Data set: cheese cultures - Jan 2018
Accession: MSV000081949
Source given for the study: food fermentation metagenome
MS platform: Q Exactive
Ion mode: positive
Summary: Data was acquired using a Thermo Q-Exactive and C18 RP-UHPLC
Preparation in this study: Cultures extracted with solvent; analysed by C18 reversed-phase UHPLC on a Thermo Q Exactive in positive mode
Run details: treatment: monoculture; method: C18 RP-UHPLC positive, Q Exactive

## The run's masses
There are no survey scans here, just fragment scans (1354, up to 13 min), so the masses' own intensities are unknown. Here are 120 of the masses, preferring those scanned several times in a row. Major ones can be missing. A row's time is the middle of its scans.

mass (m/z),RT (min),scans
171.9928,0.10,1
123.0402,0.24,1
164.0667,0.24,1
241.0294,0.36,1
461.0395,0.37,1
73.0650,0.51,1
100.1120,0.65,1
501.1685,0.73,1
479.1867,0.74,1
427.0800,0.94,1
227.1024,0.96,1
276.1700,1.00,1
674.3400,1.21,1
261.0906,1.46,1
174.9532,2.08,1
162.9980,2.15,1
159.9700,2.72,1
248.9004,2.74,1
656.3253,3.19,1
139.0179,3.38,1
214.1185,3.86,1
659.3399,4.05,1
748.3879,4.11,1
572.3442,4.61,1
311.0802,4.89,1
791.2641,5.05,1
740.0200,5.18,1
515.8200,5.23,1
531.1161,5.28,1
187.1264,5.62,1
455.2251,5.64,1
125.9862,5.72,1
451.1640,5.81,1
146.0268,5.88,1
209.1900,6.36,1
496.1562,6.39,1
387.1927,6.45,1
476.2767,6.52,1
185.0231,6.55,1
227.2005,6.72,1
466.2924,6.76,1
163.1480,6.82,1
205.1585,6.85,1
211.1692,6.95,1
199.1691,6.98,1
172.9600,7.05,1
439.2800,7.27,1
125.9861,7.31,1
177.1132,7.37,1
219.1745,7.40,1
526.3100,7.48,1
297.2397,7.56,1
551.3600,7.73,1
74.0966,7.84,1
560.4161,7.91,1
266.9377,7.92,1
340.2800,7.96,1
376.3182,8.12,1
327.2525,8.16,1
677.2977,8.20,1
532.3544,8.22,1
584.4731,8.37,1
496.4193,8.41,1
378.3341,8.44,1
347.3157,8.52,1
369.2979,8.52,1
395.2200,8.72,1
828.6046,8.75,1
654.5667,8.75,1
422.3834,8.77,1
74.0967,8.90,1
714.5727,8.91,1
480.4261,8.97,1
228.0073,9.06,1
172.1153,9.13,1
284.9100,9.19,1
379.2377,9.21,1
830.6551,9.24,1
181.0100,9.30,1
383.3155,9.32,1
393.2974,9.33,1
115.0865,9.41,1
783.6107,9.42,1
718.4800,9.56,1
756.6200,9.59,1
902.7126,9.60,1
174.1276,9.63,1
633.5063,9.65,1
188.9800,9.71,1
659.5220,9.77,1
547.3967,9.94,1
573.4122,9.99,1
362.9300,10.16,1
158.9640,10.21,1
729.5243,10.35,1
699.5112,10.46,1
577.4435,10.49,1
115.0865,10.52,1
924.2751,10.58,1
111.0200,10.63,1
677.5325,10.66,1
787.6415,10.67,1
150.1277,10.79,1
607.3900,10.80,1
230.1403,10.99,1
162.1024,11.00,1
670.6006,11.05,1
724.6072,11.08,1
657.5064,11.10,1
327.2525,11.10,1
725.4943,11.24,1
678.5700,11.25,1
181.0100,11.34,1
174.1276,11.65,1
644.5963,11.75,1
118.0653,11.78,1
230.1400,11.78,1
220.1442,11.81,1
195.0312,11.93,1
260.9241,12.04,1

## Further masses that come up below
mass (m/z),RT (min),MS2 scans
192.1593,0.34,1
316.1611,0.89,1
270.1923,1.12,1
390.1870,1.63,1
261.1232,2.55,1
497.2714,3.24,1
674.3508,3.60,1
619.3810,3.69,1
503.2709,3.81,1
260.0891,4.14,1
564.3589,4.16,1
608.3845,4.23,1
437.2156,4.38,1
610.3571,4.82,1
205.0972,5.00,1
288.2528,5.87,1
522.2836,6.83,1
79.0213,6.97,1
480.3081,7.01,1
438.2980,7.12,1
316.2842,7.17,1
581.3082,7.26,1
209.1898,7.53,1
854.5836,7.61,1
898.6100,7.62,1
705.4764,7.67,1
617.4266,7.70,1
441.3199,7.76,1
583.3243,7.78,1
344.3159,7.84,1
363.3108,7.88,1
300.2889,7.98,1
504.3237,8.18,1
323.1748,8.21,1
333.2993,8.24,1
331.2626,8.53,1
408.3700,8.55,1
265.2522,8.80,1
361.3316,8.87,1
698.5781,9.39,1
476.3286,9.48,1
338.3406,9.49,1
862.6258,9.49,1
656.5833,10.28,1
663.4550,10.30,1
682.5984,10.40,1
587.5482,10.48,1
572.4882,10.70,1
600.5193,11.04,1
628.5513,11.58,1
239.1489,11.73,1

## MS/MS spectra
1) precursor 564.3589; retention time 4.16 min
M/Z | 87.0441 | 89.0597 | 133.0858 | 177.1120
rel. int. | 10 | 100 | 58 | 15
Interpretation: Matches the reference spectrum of dodecaethylene glycol. Formula C24H50O13, ion [M+NH4]+, structure OCCOCCOCCOCCOCCOCCOCCOCCOCCOCCOCCOCCO. (Organic oxygen compounds > Organooxygen compounds).
Annotated peaks: 177.1120 = C8H17O4+; 133.0858 = C6H13O3+; 89.0597 = C4H9O2+; 87.0441 = C4H7O2+

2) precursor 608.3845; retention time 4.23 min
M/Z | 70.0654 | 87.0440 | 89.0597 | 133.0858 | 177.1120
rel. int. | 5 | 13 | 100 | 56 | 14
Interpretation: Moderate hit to HO-PEG13-OH, OCCOCCOCCOCCOCCOCCOCCOCCOCCOCCOCCOCCOCCO; C26H54O14 as [M+NH4]+. The formula is firmer than the structure.
Annotated peaks: 177.1120 = C8H17O4+; 133.0858 = C6H13O3+; 89.0597 = C4H9O2+; 87.0440 = C4H7O2+

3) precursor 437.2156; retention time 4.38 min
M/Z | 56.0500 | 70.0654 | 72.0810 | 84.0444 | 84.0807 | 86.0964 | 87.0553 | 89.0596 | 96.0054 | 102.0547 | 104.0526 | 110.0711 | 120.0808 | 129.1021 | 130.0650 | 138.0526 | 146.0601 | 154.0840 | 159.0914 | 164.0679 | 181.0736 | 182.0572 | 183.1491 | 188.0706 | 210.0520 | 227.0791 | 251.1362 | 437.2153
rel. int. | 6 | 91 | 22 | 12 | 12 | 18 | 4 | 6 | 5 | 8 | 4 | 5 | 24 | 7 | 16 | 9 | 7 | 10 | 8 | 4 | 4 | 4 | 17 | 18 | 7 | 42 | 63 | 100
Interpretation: [M+Na]+ of C22H30N4O4; a weak lead is CCC(C)C(NC(=O)C1CCCN1)C(=O)NC(Cc1c[nH]c2ccccc12)C(=O)O or something close to it. Another ion of the same compound would help confirm this. Estimated probability 0.52.
Annotated peaks: 437.2153 = C22H30N4NaO4+ (precursor); 251.1362 = C11H20N2NaO3+ (loss of C11H10N2O); 227.0791 = C11H12N2NaO2+; 210.0520 = C11H9NNaO2+; 188.0706 = C11H10NO2+; 183.1491 = C10H19N2O+; 182.0572 = C10H9NNaO+; 181.0736 = C10H10N2Na+; 164.0679 = C7H11NNaO2+; 159.0914 = C10H11N2+; 154.0840 = C6H13NNaO2+; 146.0601 = C9H8NO+; 138.0526 = C5H9NNaO2+; 130.0650 = C9H8N+; 129.1021 = C6H13N2O+; 120.0808 = C8H10N+; 110.0711 = C5H8N3+; 102.0547 = C4H8NO2+; 96.0054 = C2H3NNaO2+; 87.0553 = C3H7N2O+; 86.0964 = C5H12N+; 84.0807 = C5H10N+; 84.0444 = C4H6NO+; 72.0810 = C4H10N+; 70.0654 = C4H8N+; 56.0500 = C3H6N+

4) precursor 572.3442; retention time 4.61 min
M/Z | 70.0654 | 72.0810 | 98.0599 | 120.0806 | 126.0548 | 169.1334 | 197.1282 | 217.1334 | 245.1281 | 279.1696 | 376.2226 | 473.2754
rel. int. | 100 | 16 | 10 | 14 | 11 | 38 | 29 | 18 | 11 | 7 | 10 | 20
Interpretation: [M+H]+ of C30H45N5O6; a weak lead is CC(C)CC(NC(=O)C(Cc1ccccc1)NC(=O)C1CCCN1C(=O)C1CCCN1C(=O)C(N)C(C)C)C(=O)O or something close to it. Estimated probability 0.62. Class: Polypeptides.
Annotated peaks: 473.2754 = C25H37N4O5+ (loss of C5H9NO); 376.2226 = C20H30N3O4+ (loss of C10H16N2O2); 279.1696 = C15H23N2O3+; 245.1281 = C14H17N2O2+; 217.1334 = C13H17N2O+; 197.1282 = C10H17N2O2+; 169.1334 = C9H17N2O+; 126.0548 = C6H8NO2+; 120.0806 = C8H10N+; 98.0599 = C5H8NO+; 72.0810 = C4H10N+; 70.0654 = C4H8N+

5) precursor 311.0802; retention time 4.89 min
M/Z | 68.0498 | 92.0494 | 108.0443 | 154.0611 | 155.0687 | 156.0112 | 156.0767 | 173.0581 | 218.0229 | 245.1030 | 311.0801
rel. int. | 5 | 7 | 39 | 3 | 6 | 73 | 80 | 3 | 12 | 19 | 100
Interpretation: Neutral formula C12H14N4O4S ([M+H]+); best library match Sulfadimethoxine, SMILES COc1cc(NS(=O)(=O)c2ccc(N)cc2)nc(OC)n1. Ambiguous: Sulfadoxine (COc1ncnc(NS(=O)(=O)c2ccc(N)cc2)c1OC) fits too. Compound class: Benzenoids / Benzene and substituted derivatives.
Annotated peaks: 311.0801 = C12H15N4O4S+ (precursor); 245.1030 = C12H13N4O2+ (loss of H2O2S); 218.0229 = C6H8N3O4S+ (loss of C6H7N); 156.0767 = C6H10N3O2+ (loss of C6H5NO2S); 156.0112 = C6H6NO2S+ (loss of C6H9N3O2); 154.0611 = C6H8N3O2+ (loss of C6H7NO2S); 108.0443 = C6H6NO+; 92.0494 = C6H6N+

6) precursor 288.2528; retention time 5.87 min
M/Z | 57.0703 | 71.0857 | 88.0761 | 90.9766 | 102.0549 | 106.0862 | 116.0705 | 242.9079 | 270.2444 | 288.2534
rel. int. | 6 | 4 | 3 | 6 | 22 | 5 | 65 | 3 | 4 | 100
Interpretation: Likely 2-(dodecylamino)-3-hydroxybutanoic acid, CCCCCCCCCCCCNC(C(=O)O)C(C)O or a close isomer (C16H33NO3, [M+H]+). Estimated probability 0.79.
Annotated peaks: 288.2534 = C16H34NO3+ (precursor); 116.0705 = C5H10NO2+ (loss of C11H24O); 106.0862 = C4H12NO2+ (loss of C12H22O); 102.0549 = C4H8NO2+ (loss of C12H26O); 88.0761 = C4H10NO+; 71.0857 = C5H11+; 57.0703 = C4H9+
Possible structures for C16H33NO3 [M+H]+ (probability): 2-(dodecylamino)-3-hydroxybutanoic acid, CCCCCCCCCCCCNC(C(=O)O)C(C)O, p=35%; 3-[2-hydroxydodecyl(methyl)amino]propanoic acid, CCCCCCCCCCC(O)CN(C)CCC(=O)O, p=6%; something else, p=59%

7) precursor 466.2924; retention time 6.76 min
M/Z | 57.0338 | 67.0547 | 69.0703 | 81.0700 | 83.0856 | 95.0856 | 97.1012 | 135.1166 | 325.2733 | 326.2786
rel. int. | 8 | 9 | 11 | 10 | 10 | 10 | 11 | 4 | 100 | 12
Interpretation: Lipid: LPE 17:1 (C22H44NO7P, [M+H]+).
Annotated peaks: 325.2733 = C20H37O3+ (loss of C2H8NO4P); 135.1166 = C10H15+; 97.1012 = C7H13+; 95.0856 = C7H11+; 83.0856 = C6H11+; 81.0700 = C6H9+; 69.0703 = C5H9+; 67.0547 = C5H7+; 57.0338 = C3H5O+

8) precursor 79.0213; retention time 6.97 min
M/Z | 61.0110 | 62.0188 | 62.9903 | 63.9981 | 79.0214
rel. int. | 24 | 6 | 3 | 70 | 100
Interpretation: Likely Dimethyl sulfoxide, C[S+](C)[O-] (C2H6OS, [M+H]+). A better scan would help confirm this. Estimated probability 0.84.
Annotated peaks: 79.0214 = C2H7OS+ (precursor); 62.9903 = CH3OS+ (loss of CH4); 61.0110 = C2H5S+ (loss of H2O)
Possible structures for C2H6OS [M+H]+ (probability): Dimethyl sulfoxide, C[S+](C)[O-], p=84%; something else, p=16%

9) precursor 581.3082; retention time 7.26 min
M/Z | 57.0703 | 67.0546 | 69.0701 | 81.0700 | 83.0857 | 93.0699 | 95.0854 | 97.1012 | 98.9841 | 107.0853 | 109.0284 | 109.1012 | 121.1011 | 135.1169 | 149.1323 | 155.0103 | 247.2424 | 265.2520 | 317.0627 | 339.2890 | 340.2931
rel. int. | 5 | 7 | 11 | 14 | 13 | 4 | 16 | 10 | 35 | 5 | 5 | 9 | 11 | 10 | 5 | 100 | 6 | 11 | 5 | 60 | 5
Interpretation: Tentatively the lipid LPI 18:1 (C27H51O12P, [M+H-H2O]+). Estimated probability 0.54.
Annotated peaks: 339.2890 = C21H39O3+; 317.0627 = C9H18O10P+; 265.2520 = C18H33O+; 247.2424 = C18H31+; 155.0103 = C3H8O5P+; 149.1323 = C11H17+; 135.1169 = C10H15+; 121.1011 = C9H13+; 109.1012 = C8H13+; 109.0284 = C6H5O2+; 107.0853 = C8H11+; 98.9841 = H4O4P+; 97.1012 = C7H13+; 95.0854 = C7H11+; 93.0699 = C7H9+; 83.0857 = C6H11+; 81.0700 = C6H9+; 69.0701 = C5H9+; 67.0546 = C5H7+; 57.0703 = C4H9+

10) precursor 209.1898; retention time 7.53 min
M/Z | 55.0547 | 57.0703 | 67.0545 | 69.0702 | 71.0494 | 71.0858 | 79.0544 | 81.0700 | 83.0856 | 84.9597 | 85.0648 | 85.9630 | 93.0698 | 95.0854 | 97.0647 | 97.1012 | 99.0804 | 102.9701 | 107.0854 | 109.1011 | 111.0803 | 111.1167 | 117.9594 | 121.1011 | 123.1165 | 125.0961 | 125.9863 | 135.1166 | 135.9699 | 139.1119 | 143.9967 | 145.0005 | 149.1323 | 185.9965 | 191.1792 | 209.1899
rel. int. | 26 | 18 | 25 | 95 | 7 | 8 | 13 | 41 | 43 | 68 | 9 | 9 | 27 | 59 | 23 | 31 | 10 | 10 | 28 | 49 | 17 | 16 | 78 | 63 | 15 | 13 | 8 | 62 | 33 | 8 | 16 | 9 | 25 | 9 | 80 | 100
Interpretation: Tentatively the lipid FA 14:1 (C14H26O2, [M+H-H2O]+). Estimated probability 0.61.
Annotated peaks: 209.1899 = C14H25O+ (precursor); 191.1792 = C14H23+ (loss of H2O); 149.1323 = C11H17+ (loss of C3H8O); 139.1119 = C9H15O+ (loss of C5H10); 135.1166 = C10H15+ (loss of C4H10O); 125.0961 = C8H13O+ (loss of C6H12); 123.1165 = C9H15+ (loss of C5H10O); 121.1011 = C9H13+ (loss of C5H12O); 111.1167 = C8H15+ (loss of C6H10O); 111.0803 = C7H11O+ (loss of C7H14); 109.1011 = C8H13+ (loss of C6H12O); 107.0854 = C8H11+ (loss of C6H14O); 99.0804 = C6H11O+ (loss of C8H14); 97.1012 = C7H13+ (loss of C7H12O); 97.0647 = C6H9O+ (loss of C8H16); 95.0854 = C7H11+ (loss of C7H14O); 93.0698 = C7H9+ (loss of C7H16O); 85.0648 = C5H9O+ (loss of C9H16); 83.0856 = C6H11+ (loss of C8H14O); 81.0700 = C6H9+ (loss of C8H16O); 79.0544 = C6H7+ (loss of C8H18O); 71.0858 = C5H11+ (loss of C9H14O); 71.0494 = C4H7O+ (loss of C10H18); 69.0702 = C5H9+ (loss of C9H16O); 67.0545 = C5H7+ (loss of C9H18O); 57.0703 = C4H9+ (loss of C10H16O); 55.0547 = C4H7+ (loss of C10H18O)

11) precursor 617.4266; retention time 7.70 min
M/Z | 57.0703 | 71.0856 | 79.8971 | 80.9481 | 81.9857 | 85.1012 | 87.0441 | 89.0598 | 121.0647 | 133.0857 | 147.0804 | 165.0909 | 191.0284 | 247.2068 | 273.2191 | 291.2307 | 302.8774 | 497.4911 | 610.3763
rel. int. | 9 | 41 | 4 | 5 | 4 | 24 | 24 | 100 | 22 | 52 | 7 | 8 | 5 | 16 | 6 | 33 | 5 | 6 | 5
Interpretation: Likely Nonoxynol-9, CCCCCCCCCc1ccc(OCCOCCOCCOCCOCCOCCOCCOCCOCCO)cc1 (C33H60O10, [M+H]+). Estimated probability 0.74. Class: Phenol ethers.
Annotated peaks: 291.2307 = C19H31O2+; 165.0909 = C10H13O2+; 147.0804 = C10H11O+; 133.0857 = C6H13O3+; 121.0647 = C8H9O+; 89.0598 = C4H9O2+; 87.0441 = C4H7O2+; 85.1012 = C6H13+; 71.0856 = C5H11+; 57.0703 = C4H9+
Possible structures for C33H60O10 [M+H]+ (probability): Nonoxynol-9, CCCCCCCCCc1ccc(OCCOCCOCCOCCOCCOCCOCCOCCOCCO)cc1, p=74%; CCC(C)CC(C)(CC)c1ccc(OCCOCCOCCOCCOCCOCCOCCOCCOCCO)cc1, p=4%; something else, p=22%

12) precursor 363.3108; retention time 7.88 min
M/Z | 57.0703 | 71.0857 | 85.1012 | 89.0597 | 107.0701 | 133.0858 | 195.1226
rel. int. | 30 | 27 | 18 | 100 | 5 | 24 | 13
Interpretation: Tentative: 3,6,9,12-Tetraoxatetracosan-1-ol (C20H42O5, [M+H]+), CCCCCCCCCCCCOCCOCCOCCOCCO, or a close isomer. Chain isomers are possible.
Annotated peaks: 195.1226 = C8H19O5+ (loss of C12H24); 107.0701 = C4H11O3+; 85.1012 = C6H13+; 71.0857 = C5H11+; 57.0703 = C4H9+

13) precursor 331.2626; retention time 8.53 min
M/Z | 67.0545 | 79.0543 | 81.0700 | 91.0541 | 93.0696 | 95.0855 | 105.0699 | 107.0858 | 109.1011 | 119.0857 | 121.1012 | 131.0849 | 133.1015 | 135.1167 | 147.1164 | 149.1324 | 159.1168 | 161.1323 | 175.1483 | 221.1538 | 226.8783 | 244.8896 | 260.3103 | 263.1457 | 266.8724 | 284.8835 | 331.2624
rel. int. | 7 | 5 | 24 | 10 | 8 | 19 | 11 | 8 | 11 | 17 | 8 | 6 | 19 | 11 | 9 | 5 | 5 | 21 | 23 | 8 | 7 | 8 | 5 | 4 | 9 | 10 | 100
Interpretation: Tentatively the lipid FA 22:4;O (C22H36O3, [M+H-H2O]+). Estimated probability 0.79.
Annotated peaks: 331.2624 = C22H35O2+ (precursor); 221.1538 = C14H21O2+ (loss of C8H14); 175.1483 = C13H19+ (loss of C9H16O2); 161.1323 = C12H17+ (loss of C10H18O2); 159.1168 = C12H15+ (loss of C10H20O2); 149.1324 = C11H17+ (loss of C11H18O2); 147.1164 = C11H15+ (loss of C11H20O2); 135.1167 = C10H15+ (loss of C12H20O2); 133.1015 = C10H13+ (loss of C12H22O2); 131.0849 = C10H11+; 121.1012 = C9H13+; 119.0857 = C9H11+; 109.1011 = C8H13+; 107.0858 = C8H11+; 105.0699 = C8H9+; 95.0855 = C7H11+; 93.0696 = C7H9+; 91.0541 = C7H7+; 81.0700 = C6H9+; 79.0543 = C6H7+; 67.0545 = C5H7+

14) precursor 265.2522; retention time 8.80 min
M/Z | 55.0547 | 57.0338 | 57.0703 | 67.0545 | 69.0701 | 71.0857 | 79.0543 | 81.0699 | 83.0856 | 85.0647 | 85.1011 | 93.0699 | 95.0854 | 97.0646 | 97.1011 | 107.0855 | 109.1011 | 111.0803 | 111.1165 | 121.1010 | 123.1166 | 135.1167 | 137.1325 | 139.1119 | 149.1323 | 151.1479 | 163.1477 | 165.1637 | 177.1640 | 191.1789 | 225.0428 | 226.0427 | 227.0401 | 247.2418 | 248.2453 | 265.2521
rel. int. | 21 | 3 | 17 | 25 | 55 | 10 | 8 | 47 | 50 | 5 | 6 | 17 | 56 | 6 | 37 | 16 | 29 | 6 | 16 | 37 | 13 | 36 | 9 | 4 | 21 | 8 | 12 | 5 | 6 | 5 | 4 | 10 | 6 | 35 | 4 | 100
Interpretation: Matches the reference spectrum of FA 18:1: C18H34O2, ion [M+H-H2O]+. Class: fatty acid.
Annotated peaks: 265.2521 = C18H33O+ (precursor); 247.2418 = C18H31+ (loss of H2O); 191.1789 = C14H23+ (loss of C4H10O); 177.1640 = C13H21+ (loss of C5H12O); 165.1637 = C12H21+ (loss of C6H12O); 163.1477 = C12H19+ (loss of C6H14O); 151.1479 = C11H19+ (loss of C7H14O); 149.1323 = C11H17+ (loss of C7H16O); 139.1119 = C9H15O+ (loss of C9H18); 137.1325 = C10H17+ (loss of C8H16O); 135.1167 = C10H15+ (loss of C8H18O); 123.1166 = C9H15+ (loss of C9H18O); 121.1010 = C9H13+ (loss of C9H20O); 111.1165 = C8H15+ (loss of C10H18O); 111.0803 = C7H11O+ (loss of C11H22); 109.1011 = C8H13+ (loss of C10H20O); 107.0855 = C8H11+ (loss of C10H22O); 97.1011 = C7H13+ (loss of C11H20O); 97.0646 = C6H9O+ (loss of C12H24); 95.0854 = C7H11+ (loss of C11H22O); 93.0699 = C7H9+ (loss of C11H24O); 85.1011 = C6H13+ (loss of C12H20O); 85.0647 = C5H9O+ (loss of C13H24); 83.0856 = C6H11+ (loss of C12H22O); 81.0699 = C6H9+ (loss of C12H24O); 79.0543 = C6H7+ (loss of C12H26O); 71.0857 = C5H11+ (loss of C13H22O); 69.0701 = C5H9+ (loss of C13H24O); 67.0545 = C5H7+ (loss of C13H26O); 57.0703 = C4H9+; 57.0338 = C3H5O+; 55.0547 = C4H7+

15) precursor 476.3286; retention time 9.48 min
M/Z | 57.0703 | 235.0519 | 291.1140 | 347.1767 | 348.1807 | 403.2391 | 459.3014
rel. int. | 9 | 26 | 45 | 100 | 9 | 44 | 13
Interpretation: [M+NH4]+ of C28H43O3P; best candidate, uncertain: bis(2,4-ditert-butylphenyl) hydrogen phosphite, CC(C)(C)c1ccc(OP(O)Oc2ccc(C(C)(C)C)cc2C(C)(C)C)c(C(C)(C)C)c1. Estimated probability 0.58. Class: Benzene and substituted derivatives.
Annotated peaks: 459.3014 = C28H44O3P+ (loss of NH3); 403.2391 = C24H36O3P+ (loss of C4H11N); 347.1767 = C20H28O3P+ (loss of C8H19N); 291.1140 = C16H20O3P+ (loss of C12H27N); 235.0519 = C12H12O3P+; 57.0703 = C4H9+
Possible structures for C28H43O3P [M+NH4]+ (probability): bis(2,4-ditert-butylphenyl) hydrogen phosphite, CC(C)(C)c1ccc(OP(O)Oc2ccc(C(C)(C)C)cc2C(C)(C)C)c(C(C)(C)C)c1, p=58%; something else, p=42%

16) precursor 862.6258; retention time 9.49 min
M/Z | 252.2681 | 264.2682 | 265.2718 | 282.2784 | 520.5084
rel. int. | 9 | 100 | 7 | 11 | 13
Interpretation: Lipid Hex2Cer 18:1;O2/16:0 (C46H87NO13, [M+H]+), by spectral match. Class: dihexosylceramide.
Annotated peaks: 520.5084 = C34H66NO2+; 282.2784 = C18H36NO+; 264.2682 = C18H34N+; 252.2681 = C17H34N+

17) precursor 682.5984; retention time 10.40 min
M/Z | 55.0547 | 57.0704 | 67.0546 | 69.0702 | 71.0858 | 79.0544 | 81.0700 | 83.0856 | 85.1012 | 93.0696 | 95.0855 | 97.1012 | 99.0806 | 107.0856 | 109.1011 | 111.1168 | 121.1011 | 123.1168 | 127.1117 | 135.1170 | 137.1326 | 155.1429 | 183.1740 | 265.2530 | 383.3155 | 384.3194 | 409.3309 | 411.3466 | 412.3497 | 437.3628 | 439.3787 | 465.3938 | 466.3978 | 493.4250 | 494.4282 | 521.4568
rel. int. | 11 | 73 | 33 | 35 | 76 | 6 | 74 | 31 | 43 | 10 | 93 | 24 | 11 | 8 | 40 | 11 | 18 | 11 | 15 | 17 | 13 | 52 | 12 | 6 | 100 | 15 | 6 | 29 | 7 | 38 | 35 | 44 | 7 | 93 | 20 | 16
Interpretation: Level 3: TG 38:1 | C41H76O6 | [M+NH4]+. Only the total of carbons and double bonds is known.
Annotated peaks: 521.4568 = C33H61O4+ (loss of C8H19NO2); 493.4250 = C31H57O4+ (loss of C10H23NO2); 465.3938 = C29H53O4+; 439.3787 = C27H51O4+; 437.3628 = C27H49O4+; 411.3466 = C25H47O4+; 409.3309 = C25H45O4+; 383.3155 = C23H43O4+; 265.2530 = C18H33O+; 183.1740 = C12H23O+; 155.1429 = C10H19O+; 137.1326 = C10H17+; 135.1170 = C10H15+; 127.1117 = C8H15O+; 123.1168 = C9H15+; 121.1011 = C9H13+; 111.1168 = C8H15+; 109.1011 = C8H13+; 107.0856 = C8H11+; 99.0806 = C6H11O+; 97.1012 = C7H13+; 95.0855 = C7H11+; 93.0696 = C7H9+; 85.1012 = C6H13+; 83.0856 = C6H11+; 81.0700 = C6H9+; 79.0544 = C6H7+; 71.0858 = C5H11+; 69.0702 = C5H9+; 67.0546 = C5H7+; 57.0704 = C4H9+; 55.0547 = C4H7+

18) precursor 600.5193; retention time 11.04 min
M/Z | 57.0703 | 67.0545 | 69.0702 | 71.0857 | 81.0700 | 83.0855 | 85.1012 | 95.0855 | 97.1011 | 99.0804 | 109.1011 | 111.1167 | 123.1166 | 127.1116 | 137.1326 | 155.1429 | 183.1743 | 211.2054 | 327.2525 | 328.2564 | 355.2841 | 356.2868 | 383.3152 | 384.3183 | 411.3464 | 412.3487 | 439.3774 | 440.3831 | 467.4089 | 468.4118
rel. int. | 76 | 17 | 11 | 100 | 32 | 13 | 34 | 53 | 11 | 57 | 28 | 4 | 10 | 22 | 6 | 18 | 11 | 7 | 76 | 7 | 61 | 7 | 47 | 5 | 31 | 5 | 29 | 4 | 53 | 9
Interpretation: Lipid: TG 32:0 (C35H66O6, [M+NH4]+).
Annotated peaks: 467.4089 = C29H55O4+ (loss of C6H15NO2); 439.3774 = C27H51O4+ (loss of C8H19NO2); 411.3464 = C25H47O4+ (loss of C10H23NO2); 383.3152 = C23H43O4+; 355.2841 = C21H39O4+; 327.2525 = C19H35O4+; 211.2054 = C14H27O+; 183.1743 = C12H23O+; 155.1429 = C10H19O+; 137.1326 = C10H17+; 127.1116 = C8H15O+; 123.1166 = C9H15+; 111.1167 = C8H15+; 109.1011 = C8H13+; 99.0804 = C6H11O+; 97.1011 = C7H13+; 95.0855 = C7H11+; 85.1012 = C6H13+; 83.0855 = C6H11+; 81.0700 = C6H9+; 71.0857 = C5H11+; 69.0702 = C5H9+; 67.0545 = C5H7+; 57.0703 = C4H9+

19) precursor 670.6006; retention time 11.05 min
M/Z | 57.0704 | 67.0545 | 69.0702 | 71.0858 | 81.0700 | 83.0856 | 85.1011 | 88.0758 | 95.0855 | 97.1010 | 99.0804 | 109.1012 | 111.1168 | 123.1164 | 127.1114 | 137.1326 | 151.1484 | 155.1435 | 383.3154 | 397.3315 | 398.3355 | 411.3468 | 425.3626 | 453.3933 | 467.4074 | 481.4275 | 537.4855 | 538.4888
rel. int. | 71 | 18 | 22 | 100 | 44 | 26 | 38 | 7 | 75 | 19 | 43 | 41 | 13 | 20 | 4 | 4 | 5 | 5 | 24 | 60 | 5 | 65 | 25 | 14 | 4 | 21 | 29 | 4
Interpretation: Lipid: TG 37:0 (C40H76O6, [M+NH4]+).
Annotated peaks: 537.4855 = C34H65O4+ (loss of C6H15NO2); 467.4074 = C29H55O4+; 453.3933 = C28H53O4+; 425.3626 = C26H49O4+; 411.3468 = C25H47O4+; 397.3315 = C24H45O4+; 383.3154 = C23H43O4+; 155.1435 = C10H19O+; 151.1484 = C11H19+; 137.1326 = C10H17+; 127.1114 = C8H15O+; 123.1164 = C9H15+; 111.1168 = C8H15+; 109.1012 = C8H13+; 99.0804 = C6H11O+; 97.1010 = C7H13+; 95.0855 = C7H11+; 88.0758 = C4H10NO+; 85.1011 = C6H13+; 83.0856 = C6H11+; 81.0700 = C6H9+; 71.0858 = C5H11+; 69.0702 = C5H9+; 67.0545 = C5H7+; 57.0704 = C4H9+

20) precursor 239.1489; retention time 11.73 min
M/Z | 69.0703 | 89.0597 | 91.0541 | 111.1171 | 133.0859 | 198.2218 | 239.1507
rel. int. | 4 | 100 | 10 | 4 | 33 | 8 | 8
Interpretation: [M+H]+ of C10H22O6; best candidate, uncertain: pentaethylene glycol, OCCOCCOCCOCCOCCO. Estimated probability 0.61.
Annotated peaks: 239.1507 = C10H23O6+ (precursor); 133.0859 = C6H13O3+ (loss of C4H10O3); 111.1171 = C8H15+; 91.0541 = C7H7+; 89.0597 = C4H9O2+ (loss of C6H14O4); 69.0703 = C5H9+
Possible structures for C10H22O6 [M+H]+ (probability): pentaethylene glycol, OCCOCCOCCOCCOCCO, p=61%; something else, p=39%

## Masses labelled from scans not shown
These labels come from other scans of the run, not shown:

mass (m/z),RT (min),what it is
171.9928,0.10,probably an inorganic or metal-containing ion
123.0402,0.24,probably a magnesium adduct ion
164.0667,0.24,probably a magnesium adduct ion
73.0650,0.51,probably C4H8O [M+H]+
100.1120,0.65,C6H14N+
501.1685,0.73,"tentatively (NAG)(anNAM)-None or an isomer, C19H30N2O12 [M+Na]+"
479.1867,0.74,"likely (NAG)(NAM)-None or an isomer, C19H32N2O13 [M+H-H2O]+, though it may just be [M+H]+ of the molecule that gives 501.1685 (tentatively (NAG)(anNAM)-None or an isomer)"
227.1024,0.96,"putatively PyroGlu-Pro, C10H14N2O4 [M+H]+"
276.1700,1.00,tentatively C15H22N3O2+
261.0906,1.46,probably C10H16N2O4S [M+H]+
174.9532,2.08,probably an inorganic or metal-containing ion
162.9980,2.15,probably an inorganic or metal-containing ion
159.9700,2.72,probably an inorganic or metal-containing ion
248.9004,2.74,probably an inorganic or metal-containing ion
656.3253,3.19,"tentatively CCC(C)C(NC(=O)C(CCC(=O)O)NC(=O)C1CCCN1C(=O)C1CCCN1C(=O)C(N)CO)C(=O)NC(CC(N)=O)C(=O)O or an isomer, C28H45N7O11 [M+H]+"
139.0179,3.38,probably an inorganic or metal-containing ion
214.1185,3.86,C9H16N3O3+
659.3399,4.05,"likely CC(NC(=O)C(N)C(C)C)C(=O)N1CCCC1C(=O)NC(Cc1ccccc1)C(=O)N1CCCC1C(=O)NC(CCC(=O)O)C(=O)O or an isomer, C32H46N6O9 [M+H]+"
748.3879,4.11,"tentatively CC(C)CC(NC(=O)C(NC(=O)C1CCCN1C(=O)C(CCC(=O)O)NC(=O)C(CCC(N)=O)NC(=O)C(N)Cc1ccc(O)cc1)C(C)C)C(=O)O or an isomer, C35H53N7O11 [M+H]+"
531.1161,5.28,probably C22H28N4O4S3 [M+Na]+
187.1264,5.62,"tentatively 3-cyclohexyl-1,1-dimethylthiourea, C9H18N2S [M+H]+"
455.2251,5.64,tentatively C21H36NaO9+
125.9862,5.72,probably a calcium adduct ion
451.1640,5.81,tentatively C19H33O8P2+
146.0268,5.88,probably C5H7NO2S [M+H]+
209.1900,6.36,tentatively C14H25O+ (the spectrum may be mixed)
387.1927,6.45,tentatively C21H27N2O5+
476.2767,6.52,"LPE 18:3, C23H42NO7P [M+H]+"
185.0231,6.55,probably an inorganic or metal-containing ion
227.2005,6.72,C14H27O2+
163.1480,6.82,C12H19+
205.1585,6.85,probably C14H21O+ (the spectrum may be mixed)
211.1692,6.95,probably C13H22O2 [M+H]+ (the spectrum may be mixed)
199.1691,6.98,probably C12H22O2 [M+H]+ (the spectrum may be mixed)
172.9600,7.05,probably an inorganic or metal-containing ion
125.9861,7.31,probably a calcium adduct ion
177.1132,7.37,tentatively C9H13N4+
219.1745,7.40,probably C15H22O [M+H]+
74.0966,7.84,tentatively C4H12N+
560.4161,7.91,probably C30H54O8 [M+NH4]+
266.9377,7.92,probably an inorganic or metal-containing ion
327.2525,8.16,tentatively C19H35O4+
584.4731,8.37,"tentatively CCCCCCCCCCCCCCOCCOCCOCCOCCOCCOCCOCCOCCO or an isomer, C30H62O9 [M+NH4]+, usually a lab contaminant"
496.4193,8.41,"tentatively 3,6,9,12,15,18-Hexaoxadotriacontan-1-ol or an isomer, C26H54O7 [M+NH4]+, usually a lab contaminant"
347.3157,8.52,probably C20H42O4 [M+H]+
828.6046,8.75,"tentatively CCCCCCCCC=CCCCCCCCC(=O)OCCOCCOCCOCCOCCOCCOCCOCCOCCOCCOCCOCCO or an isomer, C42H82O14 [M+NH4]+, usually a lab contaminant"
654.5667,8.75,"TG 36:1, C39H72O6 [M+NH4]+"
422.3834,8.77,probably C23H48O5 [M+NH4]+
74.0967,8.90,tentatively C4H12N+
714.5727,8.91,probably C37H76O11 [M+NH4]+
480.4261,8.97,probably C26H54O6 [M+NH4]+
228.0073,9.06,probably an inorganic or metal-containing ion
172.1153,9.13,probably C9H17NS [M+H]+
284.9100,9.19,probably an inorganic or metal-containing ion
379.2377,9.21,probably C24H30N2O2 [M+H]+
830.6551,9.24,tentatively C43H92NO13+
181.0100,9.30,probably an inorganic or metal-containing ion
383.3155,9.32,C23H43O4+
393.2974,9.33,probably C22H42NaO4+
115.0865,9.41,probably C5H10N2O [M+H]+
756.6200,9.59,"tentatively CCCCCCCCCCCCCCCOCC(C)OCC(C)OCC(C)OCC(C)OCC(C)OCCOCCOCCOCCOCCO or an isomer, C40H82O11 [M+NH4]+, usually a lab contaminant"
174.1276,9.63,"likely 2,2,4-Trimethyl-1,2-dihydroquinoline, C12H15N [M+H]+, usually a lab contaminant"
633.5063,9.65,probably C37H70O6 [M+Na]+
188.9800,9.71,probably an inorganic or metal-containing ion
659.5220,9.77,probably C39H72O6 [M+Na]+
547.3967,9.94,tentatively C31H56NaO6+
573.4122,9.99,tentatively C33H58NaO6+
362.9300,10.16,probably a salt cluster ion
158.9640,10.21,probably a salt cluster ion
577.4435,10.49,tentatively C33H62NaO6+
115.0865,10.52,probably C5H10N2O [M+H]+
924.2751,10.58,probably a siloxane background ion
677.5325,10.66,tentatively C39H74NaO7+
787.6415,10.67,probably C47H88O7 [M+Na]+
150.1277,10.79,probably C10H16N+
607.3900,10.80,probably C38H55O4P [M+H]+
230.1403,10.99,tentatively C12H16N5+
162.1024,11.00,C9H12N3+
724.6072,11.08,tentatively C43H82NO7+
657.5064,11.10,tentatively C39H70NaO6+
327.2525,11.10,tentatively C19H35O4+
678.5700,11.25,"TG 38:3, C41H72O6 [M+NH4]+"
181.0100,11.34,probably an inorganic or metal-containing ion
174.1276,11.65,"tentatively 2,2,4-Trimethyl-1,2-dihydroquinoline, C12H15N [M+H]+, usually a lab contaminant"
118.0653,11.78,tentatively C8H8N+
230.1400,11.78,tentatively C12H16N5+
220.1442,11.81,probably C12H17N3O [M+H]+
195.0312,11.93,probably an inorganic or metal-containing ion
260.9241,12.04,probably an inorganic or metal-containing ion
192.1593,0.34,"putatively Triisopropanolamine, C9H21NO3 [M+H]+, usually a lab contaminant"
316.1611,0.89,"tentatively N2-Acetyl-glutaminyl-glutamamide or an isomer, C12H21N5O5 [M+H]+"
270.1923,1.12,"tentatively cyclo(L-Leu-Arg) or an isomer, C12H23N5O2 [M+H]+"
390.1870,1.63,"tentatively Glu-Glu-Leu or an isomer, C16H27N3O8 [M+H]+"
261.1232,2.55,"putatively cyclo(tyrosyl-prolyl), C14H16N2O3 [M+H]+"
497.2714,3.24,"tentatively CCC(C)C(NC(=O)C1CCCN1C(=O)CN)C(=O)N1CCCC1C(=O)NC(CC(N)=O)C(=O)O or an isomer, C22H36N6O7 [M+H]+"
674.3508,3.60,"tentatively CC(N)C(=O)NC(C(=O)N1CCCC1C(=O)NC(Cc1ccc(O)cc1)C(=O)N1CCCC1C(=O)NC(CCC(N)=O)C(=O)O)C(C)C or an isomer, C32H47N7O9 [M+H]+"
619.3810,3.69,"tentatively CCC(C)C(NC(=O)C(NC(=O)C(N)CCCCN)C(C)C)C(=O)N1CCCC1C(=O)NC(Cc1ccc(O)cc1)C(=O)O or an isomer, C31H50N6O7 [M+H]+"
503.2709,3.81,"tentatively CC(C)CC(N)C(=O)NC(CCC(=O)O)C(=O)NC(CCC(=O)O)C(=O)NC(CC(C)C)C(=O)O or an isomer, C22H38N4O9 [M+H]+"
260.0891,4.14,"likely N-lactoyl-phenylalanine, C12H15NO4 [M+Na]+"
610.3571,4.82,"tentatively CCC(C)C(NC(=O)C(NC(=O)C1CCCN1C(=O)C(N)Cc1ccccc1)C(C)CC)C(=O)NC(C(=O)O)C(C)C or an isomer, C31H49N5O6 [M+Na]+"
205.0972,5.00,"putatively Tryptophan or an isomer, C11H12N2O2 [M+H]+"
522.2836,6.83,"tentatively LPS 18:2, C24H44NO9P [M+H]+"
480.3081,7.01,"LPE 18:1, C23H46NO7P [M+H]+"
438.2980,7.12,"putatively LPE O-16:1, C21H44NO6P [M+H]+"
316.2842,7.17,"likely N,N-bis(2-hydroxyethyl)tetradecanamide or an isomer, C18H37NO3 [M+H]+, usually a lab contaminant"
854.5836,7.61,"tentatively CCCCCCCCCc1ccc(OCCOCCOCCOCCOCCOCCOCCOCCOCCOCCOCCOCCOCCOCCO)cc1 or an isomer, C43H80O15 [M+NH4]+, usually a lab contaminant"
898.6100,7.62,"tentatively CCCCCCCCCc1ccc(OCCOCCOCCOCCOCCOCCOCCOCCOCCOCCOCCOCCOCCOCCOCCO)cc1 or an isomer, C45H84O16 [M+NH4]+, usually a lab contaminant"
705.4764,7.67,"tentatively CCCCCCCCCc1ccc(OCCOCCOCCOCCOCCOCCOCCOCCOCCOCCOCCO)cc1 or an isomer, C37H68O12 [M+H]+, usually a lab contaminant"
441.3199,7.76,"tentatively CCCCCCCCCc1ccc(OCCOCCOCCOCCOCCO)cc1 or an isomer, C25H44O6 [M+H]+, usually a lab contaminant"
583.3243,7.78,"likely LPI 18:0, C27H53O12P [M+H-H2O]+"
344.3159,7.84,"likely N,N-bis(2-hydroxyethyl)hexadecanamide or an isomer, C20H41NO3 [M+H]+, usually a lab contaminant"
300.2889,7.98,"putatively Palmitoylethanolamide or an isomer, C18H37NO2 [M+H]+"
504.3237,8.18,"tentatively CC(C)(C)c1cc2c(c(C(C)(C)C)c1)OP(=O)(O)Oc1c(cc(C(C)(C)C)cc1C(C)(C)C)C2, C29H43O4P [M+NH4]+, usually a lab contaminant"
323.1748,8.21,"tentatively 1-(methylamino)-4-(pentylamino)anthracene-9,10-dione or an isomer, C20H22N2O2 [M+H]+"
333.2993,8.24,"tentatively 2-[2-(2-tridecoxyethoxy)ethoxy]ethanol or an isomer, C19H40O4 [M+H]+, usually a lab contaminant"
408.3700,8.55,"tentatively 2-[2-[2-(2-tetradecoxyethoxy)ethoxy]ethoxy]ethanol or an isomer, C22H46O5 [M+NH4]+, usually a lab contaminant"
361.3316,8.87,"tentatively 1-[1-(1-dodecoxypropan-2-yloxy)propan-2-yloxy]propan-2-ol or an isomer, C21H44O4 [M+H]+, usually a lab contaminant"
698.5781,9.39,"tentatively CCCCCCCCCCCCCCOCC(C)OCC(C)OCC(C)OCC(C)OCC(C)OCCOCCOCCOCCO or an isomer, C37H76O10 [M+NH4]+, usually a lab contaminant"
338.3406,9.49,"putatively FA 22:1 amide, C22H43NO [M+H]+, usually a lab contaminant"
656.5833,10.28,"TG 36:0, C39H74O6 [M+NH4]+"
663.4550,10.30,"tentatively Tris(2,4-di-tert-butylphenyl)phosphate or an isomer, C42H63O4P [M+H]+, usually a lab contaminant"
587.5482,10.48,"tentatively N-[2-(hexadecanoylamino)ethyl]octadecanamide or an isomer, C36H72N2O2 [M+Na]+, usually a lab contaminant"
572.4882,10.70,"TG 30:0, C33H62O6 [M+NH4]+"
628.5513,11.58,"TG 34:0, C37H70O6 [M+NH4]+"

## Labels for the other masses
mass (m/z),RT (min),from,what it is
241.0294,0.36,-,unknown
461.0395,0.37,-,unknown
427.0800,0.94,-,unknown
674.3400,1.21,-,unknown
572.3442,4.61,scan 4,"tentatively CC(C)CC(NC(=O)C(Cc1ccccc1)NC(=O)C1CCCN1C(=O)C1CCCN1C(=O)C(N)C(C)C)C(=O)O or an isomer, C30H45N5O6 [M+H]+"
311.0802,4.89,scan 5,"putatively Sulfadimethoxine or an isomer, C12H14N4O4S [M+H]+, often an added standard"
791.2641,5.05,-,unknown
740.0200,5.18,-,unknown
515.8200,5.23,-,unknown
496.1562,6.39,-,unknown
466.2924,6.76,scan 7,"LPE 17:1, C22H44NO7P [M+H]+"
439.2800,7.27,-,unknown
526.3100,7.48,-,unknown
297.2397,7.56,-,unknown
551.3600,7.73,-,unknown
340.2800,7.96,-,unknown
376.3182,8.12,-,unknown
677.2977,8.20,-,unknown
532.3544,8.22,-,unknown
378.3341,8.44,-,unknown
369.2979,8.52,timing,probably [M+Na]+ of the molecule that gives 347.3157 (C20H42O4)
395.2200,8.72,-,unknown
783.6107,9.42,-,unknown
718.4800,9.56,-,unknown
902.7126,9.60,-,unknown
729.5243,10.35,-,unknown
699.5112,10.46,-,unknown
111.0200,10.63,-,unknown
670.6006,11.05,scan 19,"TG 37:0, C40H76O6 [M+NH4]+"
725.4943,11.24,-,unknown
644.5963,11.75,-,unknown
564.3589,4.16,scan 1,"putatively dodecaethylene glycol, C24H50O13 [M+NH4]+, usually a lab contaminant"
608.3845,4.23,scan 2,"tentatively HO-PEG13-OH or an isomer, C26H54O14 [M+NH4]+, usually a lab contaminant"
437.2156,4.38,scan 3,"tentatively CCC(C)C(NC(=O)C1CCCN1)C(=O)NC(Cc1c[nH]c2ccccc12)C(=O)O or an isomer, C22H30N4O4 [M+Na]+"
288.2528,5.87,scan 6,"likely 2-(dodecylamino)-3-hydroxybutanoic acid or an isomer, C16H33NO3 [M+H]+"
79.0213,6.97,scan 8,"likely Dimethyl sulfoxide, C2H6OS [M+H]+, usually a lab contaminant"
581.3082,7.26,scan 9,"tentatively LPI 18:1, C27H51O12P [M+H-H2O]+"
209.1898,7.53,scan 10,"tentatively FA 14:1, C14H26O2 [M+H-H2O]+"
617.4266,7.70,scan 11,"likely Nonoxynol-9, C33H60O10 [M+H]+, usually a lab contaminant"
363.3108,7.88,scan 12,"tentatively 3,6,9,12-Tetraoxatetracosan-1-ol or an isomer, C20H42O5 [M+H]+, usually a lab contaminant"
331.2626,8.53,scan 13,"tentatively FA 22:4;O, C22H36O3 [M+H-H2O]+"
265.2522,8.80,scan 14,"putatively FA 18:1, C18H34O2 [M+H-H2O]+"
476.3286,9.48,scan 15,"tentatively bis(2,4-ditert-butylphenyl) hydrogen phosphite, C28H43O3P [M+NH4]+, usually a lab contaminant"
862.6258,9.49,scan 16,"putatively Hex2Cer 18:1;O2/16:0, C46H87NO13 [M+H]+"
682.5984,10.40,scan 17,"TG 38:1, C41H76O6 [M+NH4]+"
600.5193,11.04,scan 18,"TG 32:0, C35H66O6 [M+NH4]+"
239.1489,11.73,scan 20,"tentatively pentaethylene glycol, C10H22O6 [M+H]+, usually a lab contaminant"

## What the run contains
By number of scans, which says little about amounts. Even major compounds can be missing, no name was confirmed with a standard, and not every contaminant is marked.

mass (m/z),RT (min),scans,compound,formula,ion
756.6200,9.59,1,"tentatively CCCCCCCCCCCCCCCOCC(C)OCC(C)OCC(C)OCC(C)OCC(C)OCCOCCOCCOCCOCCO or an isomer, usually a lab contaminant",C40H82O11,[M+NH4]+
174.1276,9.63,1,"likely 2,2,4-Trimethyl-1,2-dihydroquinoline, usually a lab contaminant",C12H15N,[M+H]+
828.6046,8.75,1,"tentatively CCCCCCCCC=CCCCCCCCC(=O)OCCOCCOCCOCCOCCOCCOCCOCCOCCOCCOCCOCCO or an isomer, usually a lab contaminant",C42H82O14,[M+NH4]+
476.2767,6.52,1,LPE 18:3,C23H42NO7P,[M+H]+
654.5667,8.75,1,TG 36:1,C39H72O6,[M+NH4]+
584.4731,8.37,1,"tentatively CCCCCCCCCCCCCCOCCOCCOCCOCCOCCOCCOCCOCCO or an isomer, usually a lab contaminant",C30H62O9,[M+NH4]+
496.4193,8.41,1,"tentatively 3,6,9,12,15,18-Hexaoxadotriacontan-1-ol or an isomer, usually a lab contaminant",C26H54O7,[M+NH4]+
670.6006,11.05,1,TG 37:0,C40H76O6,[M+NH4]+
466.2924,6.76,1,LPE 17:1,C22H44NO7P,[M+H]+
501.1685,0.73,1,tentatively (NAG)(anNAM)-None or an isomer,C19H30N2O12,[M+Na]+
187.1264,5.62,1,"tentatively 3-cyclohexyl-1,1-dimethylthiourea",C9H18N2S,[M+H]+
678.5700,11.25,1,TG 38:3,C41H72O6,[M+NH4]+
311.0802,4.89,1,"putatively Sulfadimethoxine or an isomer, often an added standard",C12H14N4O4S,[M+H]+
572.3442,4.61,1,tentatively CC(C)CC(NC(=O)C(Cc1ccccc1)NC(=O)C1CCCN1C(=O)C1CCCN1C(=O)C(N)C(C)C)C(=O)O or an isomer,C30H45N5O6,[M+H]+
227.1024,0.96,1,putatively PyroGlu-Pro,C10H14N2O4,[M+H]+
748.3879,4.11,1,tentatively CC(C)CC(NC(=O)C(NC(=O)C1CCCN1C(=O)C(CCC(=O)O)NC(=O)C(CCC(N)=O)NC(=O)C(N)Cc1ccc(O)cc1)C(C)C)C(=O)O or an isomer,C35H53N7O11,[M+H]+
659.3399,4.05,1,likely CC(NC(=O)C(N)C(C)C)C(=O)N1CCCC1C(=O)NC(Cc1ccccc1)C(=O)N1CCCC1C(=O)NC(CCC(=O)O)C(=O)O or an isomer,C32H46N6O9,[M+H]+
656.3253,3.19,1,tentatively CCC(C)C(NC(=O)C(CCC(=O)O)NC(=O)C1CCCN1C(=O)C1CCCN1C(=O)C(N)CO)C(=O)NC(CC(N)=O)C(=O)O or an isomer,C28H45N7O11,[M+H]+
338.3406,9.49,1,"putatively FA 22:1 amide, usually a lab contaminant",C22H43NO,[M+H]+
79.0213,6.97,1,"likely Dimethyl sulfoxide, usually a lab contaminant",C2H6OS,[M+H]+
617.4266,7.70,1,"likely Nonoxynol-9, usually a lab contaminant",C33H60O10,[M+H]+
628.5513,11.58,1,TG 34:0,C37H70O6,[M+NH4]+
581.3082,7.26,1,tentatively LPI 18:1,C27H51O12P,[M+H-H2O]+
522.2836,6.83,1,tentatively LPS 18:2,C24H44NO9P,[M+H]+
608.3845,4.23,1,"tentatively HO-PEG13-OH or an isomer, usually a lab contaminant",C26H54O14,[M+NH4]+
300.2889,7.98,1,putatively Palmitoylethanolamide or an isomer,C18H37NO2,[M+H]+
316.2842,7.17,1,"likely N,N-bis(2-hydroxyethyl)tetradecanamide or an isomer, usually a lab contaminant",C18H37NO3,[M+H]+
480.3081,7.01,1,LPE 18:1,C23H46NO7P,[M+H]+
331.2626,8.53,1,tentatively FA 22:4;O,C22H36O3,[M+H-H2O]+
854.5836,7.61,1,"tentatively CCCCCCCCCc1ccc(OCCOCCOCCOCCOCCOCCOCCOCCOCCOCCOCCOCCOCCOCCO)cc1 or an isomer, usually a lab contaminant",C43H80O15,[M+NH4]+
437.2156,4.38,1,tentatively CCC(C)C(NC(=O)C1CCCN1)C(=O)NC(Cc1c[nH]c2ccccc12)C(=O)O or an isomer,C22H30N4O4,[M+Na]+
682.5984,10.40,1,TG 38:1,C41H76O6,[M+NH4]+
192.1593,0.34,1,"putatively Triisopropanolamine, usually a lab contaminant",C9H21NO3,[M+H]+
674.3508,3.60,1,tentatively CC(N)C(=O)NC(C(=O)N1CCCC1C(=O)NC(Cc1ccc(O)cc1)C(=O)N1CCCC1C(=O)NC(CCC(N)=O)C(=O)O)C(C)C or an isomer,C32H47N7O9,[M+H]+
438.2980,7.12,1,putatively LPE O-16:1,C21H44NO6P,[M+H]+
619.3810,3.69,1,tentatively CCC(C)C(NC(=O)C(NC(=O)C(N)CCCCN)C(C)C)C(=O)N1CCCC1C(=O)NC(Cc1ccc(O)cc1)C(=O)O or an isomer,C31H50N6O7,[M+H]+
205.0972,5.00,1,putatively Tryptophan or an isomer,C11H12N2O2,[M+H]+
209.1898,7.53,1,tentatively FA 14:1,C14H26O2,[M+H-H2O]+
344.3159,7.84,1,"likely N,N-bis(2-hydroxyethyl)hexadecanamide or an isomer, usually a lab contaminant",C20H41NO3,[M+H]+
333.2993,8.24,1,"tentatively 2-[2-(2-tridecoxyethoxy)ethoxy]ethanol or an isomer, usually a lab contaminant",C19H40O4,[M+H]+
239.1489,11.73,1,"tentatively pentaethylene glycol, usually a lab contaminant",C10H22O6,[M+H]+
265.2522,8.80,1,putatively FA 18:1,C18H34O2,[M+H-H2O]+
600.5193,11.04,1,TG 32:0,C35H66O6,[M+NH4]+
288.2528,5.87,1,likely 2-(dodecylamino)-3-hydroxybutanoic acid or an isomer,C16H33NO3,[M+H]+
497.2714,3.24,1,tentatively CCC(C)C(NC(=O)C1CCCN1C(=O)CN)C(=O)N1CCCC1C(=O)NC(CC(N)=O)C(=O)O or an isomer,C22H36N6O7,[M+H]+
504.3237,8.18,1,"tentatively CC(C)(C)c1cc2c(c(C(C)(C)C)c1)OP(=O)(O)Oc1c(cc(C(C)(C)C)cc1C(C)(C)C)C2, usually a lab contaminant",C29H43O4P,[M+NH4]+
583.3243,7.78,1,likely LPI 18:0,C27H53O12P,[M+H-H2O]+
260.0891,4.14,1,likely N-lactoyl-phenylalanine,C12H15NO4,[M+Na]+
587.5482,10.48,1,"tentatively N-[2-(hexadecanoylamino)ethyl]octadecanamide or an isomer, usually a lab contaminant",C36H72N2O2,[M+Na]+
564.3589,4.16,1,"putatively dodecaethylene glycol, usually a lab contaminant",C24H50O13,[M+NH4]+
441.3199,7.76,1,"tentatively CCCCCCCCCc1ccc(OCCOCCOCCOCCOCCO)cc1 or an isomer, usually a lab contaminant",C25H44O6,[M+H]+
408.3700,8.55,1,"tentatively 2-[2-[2-(2-tetradecoxyethoxy)ethoxy]ethoxy]ethanol or an isomer, usually a lab contaminant",C22H46O5,[M+NH4]+
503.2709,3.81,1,tentatively CC(C)CC(N)C(=O)NC(CCC(=O)O)C(=O)NC(CCC(=O)O)C(=O)NC(CC(C)C)C(=O)O or an isomer,C22H38N4O9,[M+H]+
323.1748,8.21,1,"tentatively 1-(methylamino)-4-(pentylamino)anthracene-9,10-dione or an isomer",C20H22N2O2,[M+H]+
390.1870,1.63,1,tentatively Glu-Glu-Leu or an isomer,C16H27N3O8,[M+H]+
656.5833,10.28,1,TG 36:0,C39H74O6,[M+NH4]+
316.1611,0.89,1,tentatively N2-Acetyl-glutaminyl-glutamamide or an isomer,C12H21N5O5,[M+H]+
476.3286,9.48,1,"tentatively bis(2,4-ditert-butylphenyl) hydrogen phosphite, usually a lab contaminant",C28H43O3P,[M+NH4]+
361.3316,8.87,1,"tentatively 1-[1-(1-dodecoxypropan-2-yloxy)propan-2-yloxy]propan-2-ol or an isomer, usually a lab contaminant",C21H44O4,[M+H]+
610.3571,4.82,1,tentatively CCC(C)C(NC(=O)C(NC(=O)C1CCCN1C(=O)C(N)Cc1ccccc1)C(C)CC)C(=O)NC(C(=O)O)C(C)C or an isomer,C31H49N5O6,[M+Na]+
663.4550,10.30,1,"tentatively Tris(2,4-di-tert-butylphenyl)phosphate or an isomer, usually a lab contaminant",C42H63O4P,[M+H]+
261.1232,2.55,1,putatively cyclo(tyrosyl-prolyl),C14H16N2O3,[M+H]+
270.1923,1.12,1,tentatively cyclo(L-Leu-Arg) or an isomer,C12H23N5O2,[M+H]+
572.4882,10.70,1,TG 30:0,C33H62O6,[M+NH4]+
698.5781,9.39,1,"tentatively CCCCCCCCCCCCCCOCC(C)OCC(C)OCC(C)OCC(C)OCC(C)OCCOCCOCCOCCO or an isomer, usually a lab contaminant",C37H76O10,[M+NH4]+
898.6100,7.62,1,"tentatively CCCCCCCCCc1ccc(OCCOCCOCCOCCOCCOCCOCCOCCOCCOCCOCCOCCOCCOCCOCCO)cc1 or an isomer, usually a lab contaminant",C45H84O16,[M+NH4]+
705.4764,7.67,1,"tentatively CCCCCCCCCc1ccc(OCCOCCOCCOCCOCCOCCOCCOCCOCCOCCOCCO)cc1 or an isomer, usually a lab contaminant",C37H68O12,[M+H]+
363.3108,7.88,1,"tentatively 3,6,9,12-Tetraoxatetracosan-1-ol or an isomer, usually a lab contaminant",C20H42O5,[M+H]+
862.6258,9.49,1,putatively Hex2Cer 18:1;O2/16:0,C46H87NO13,[M+H]+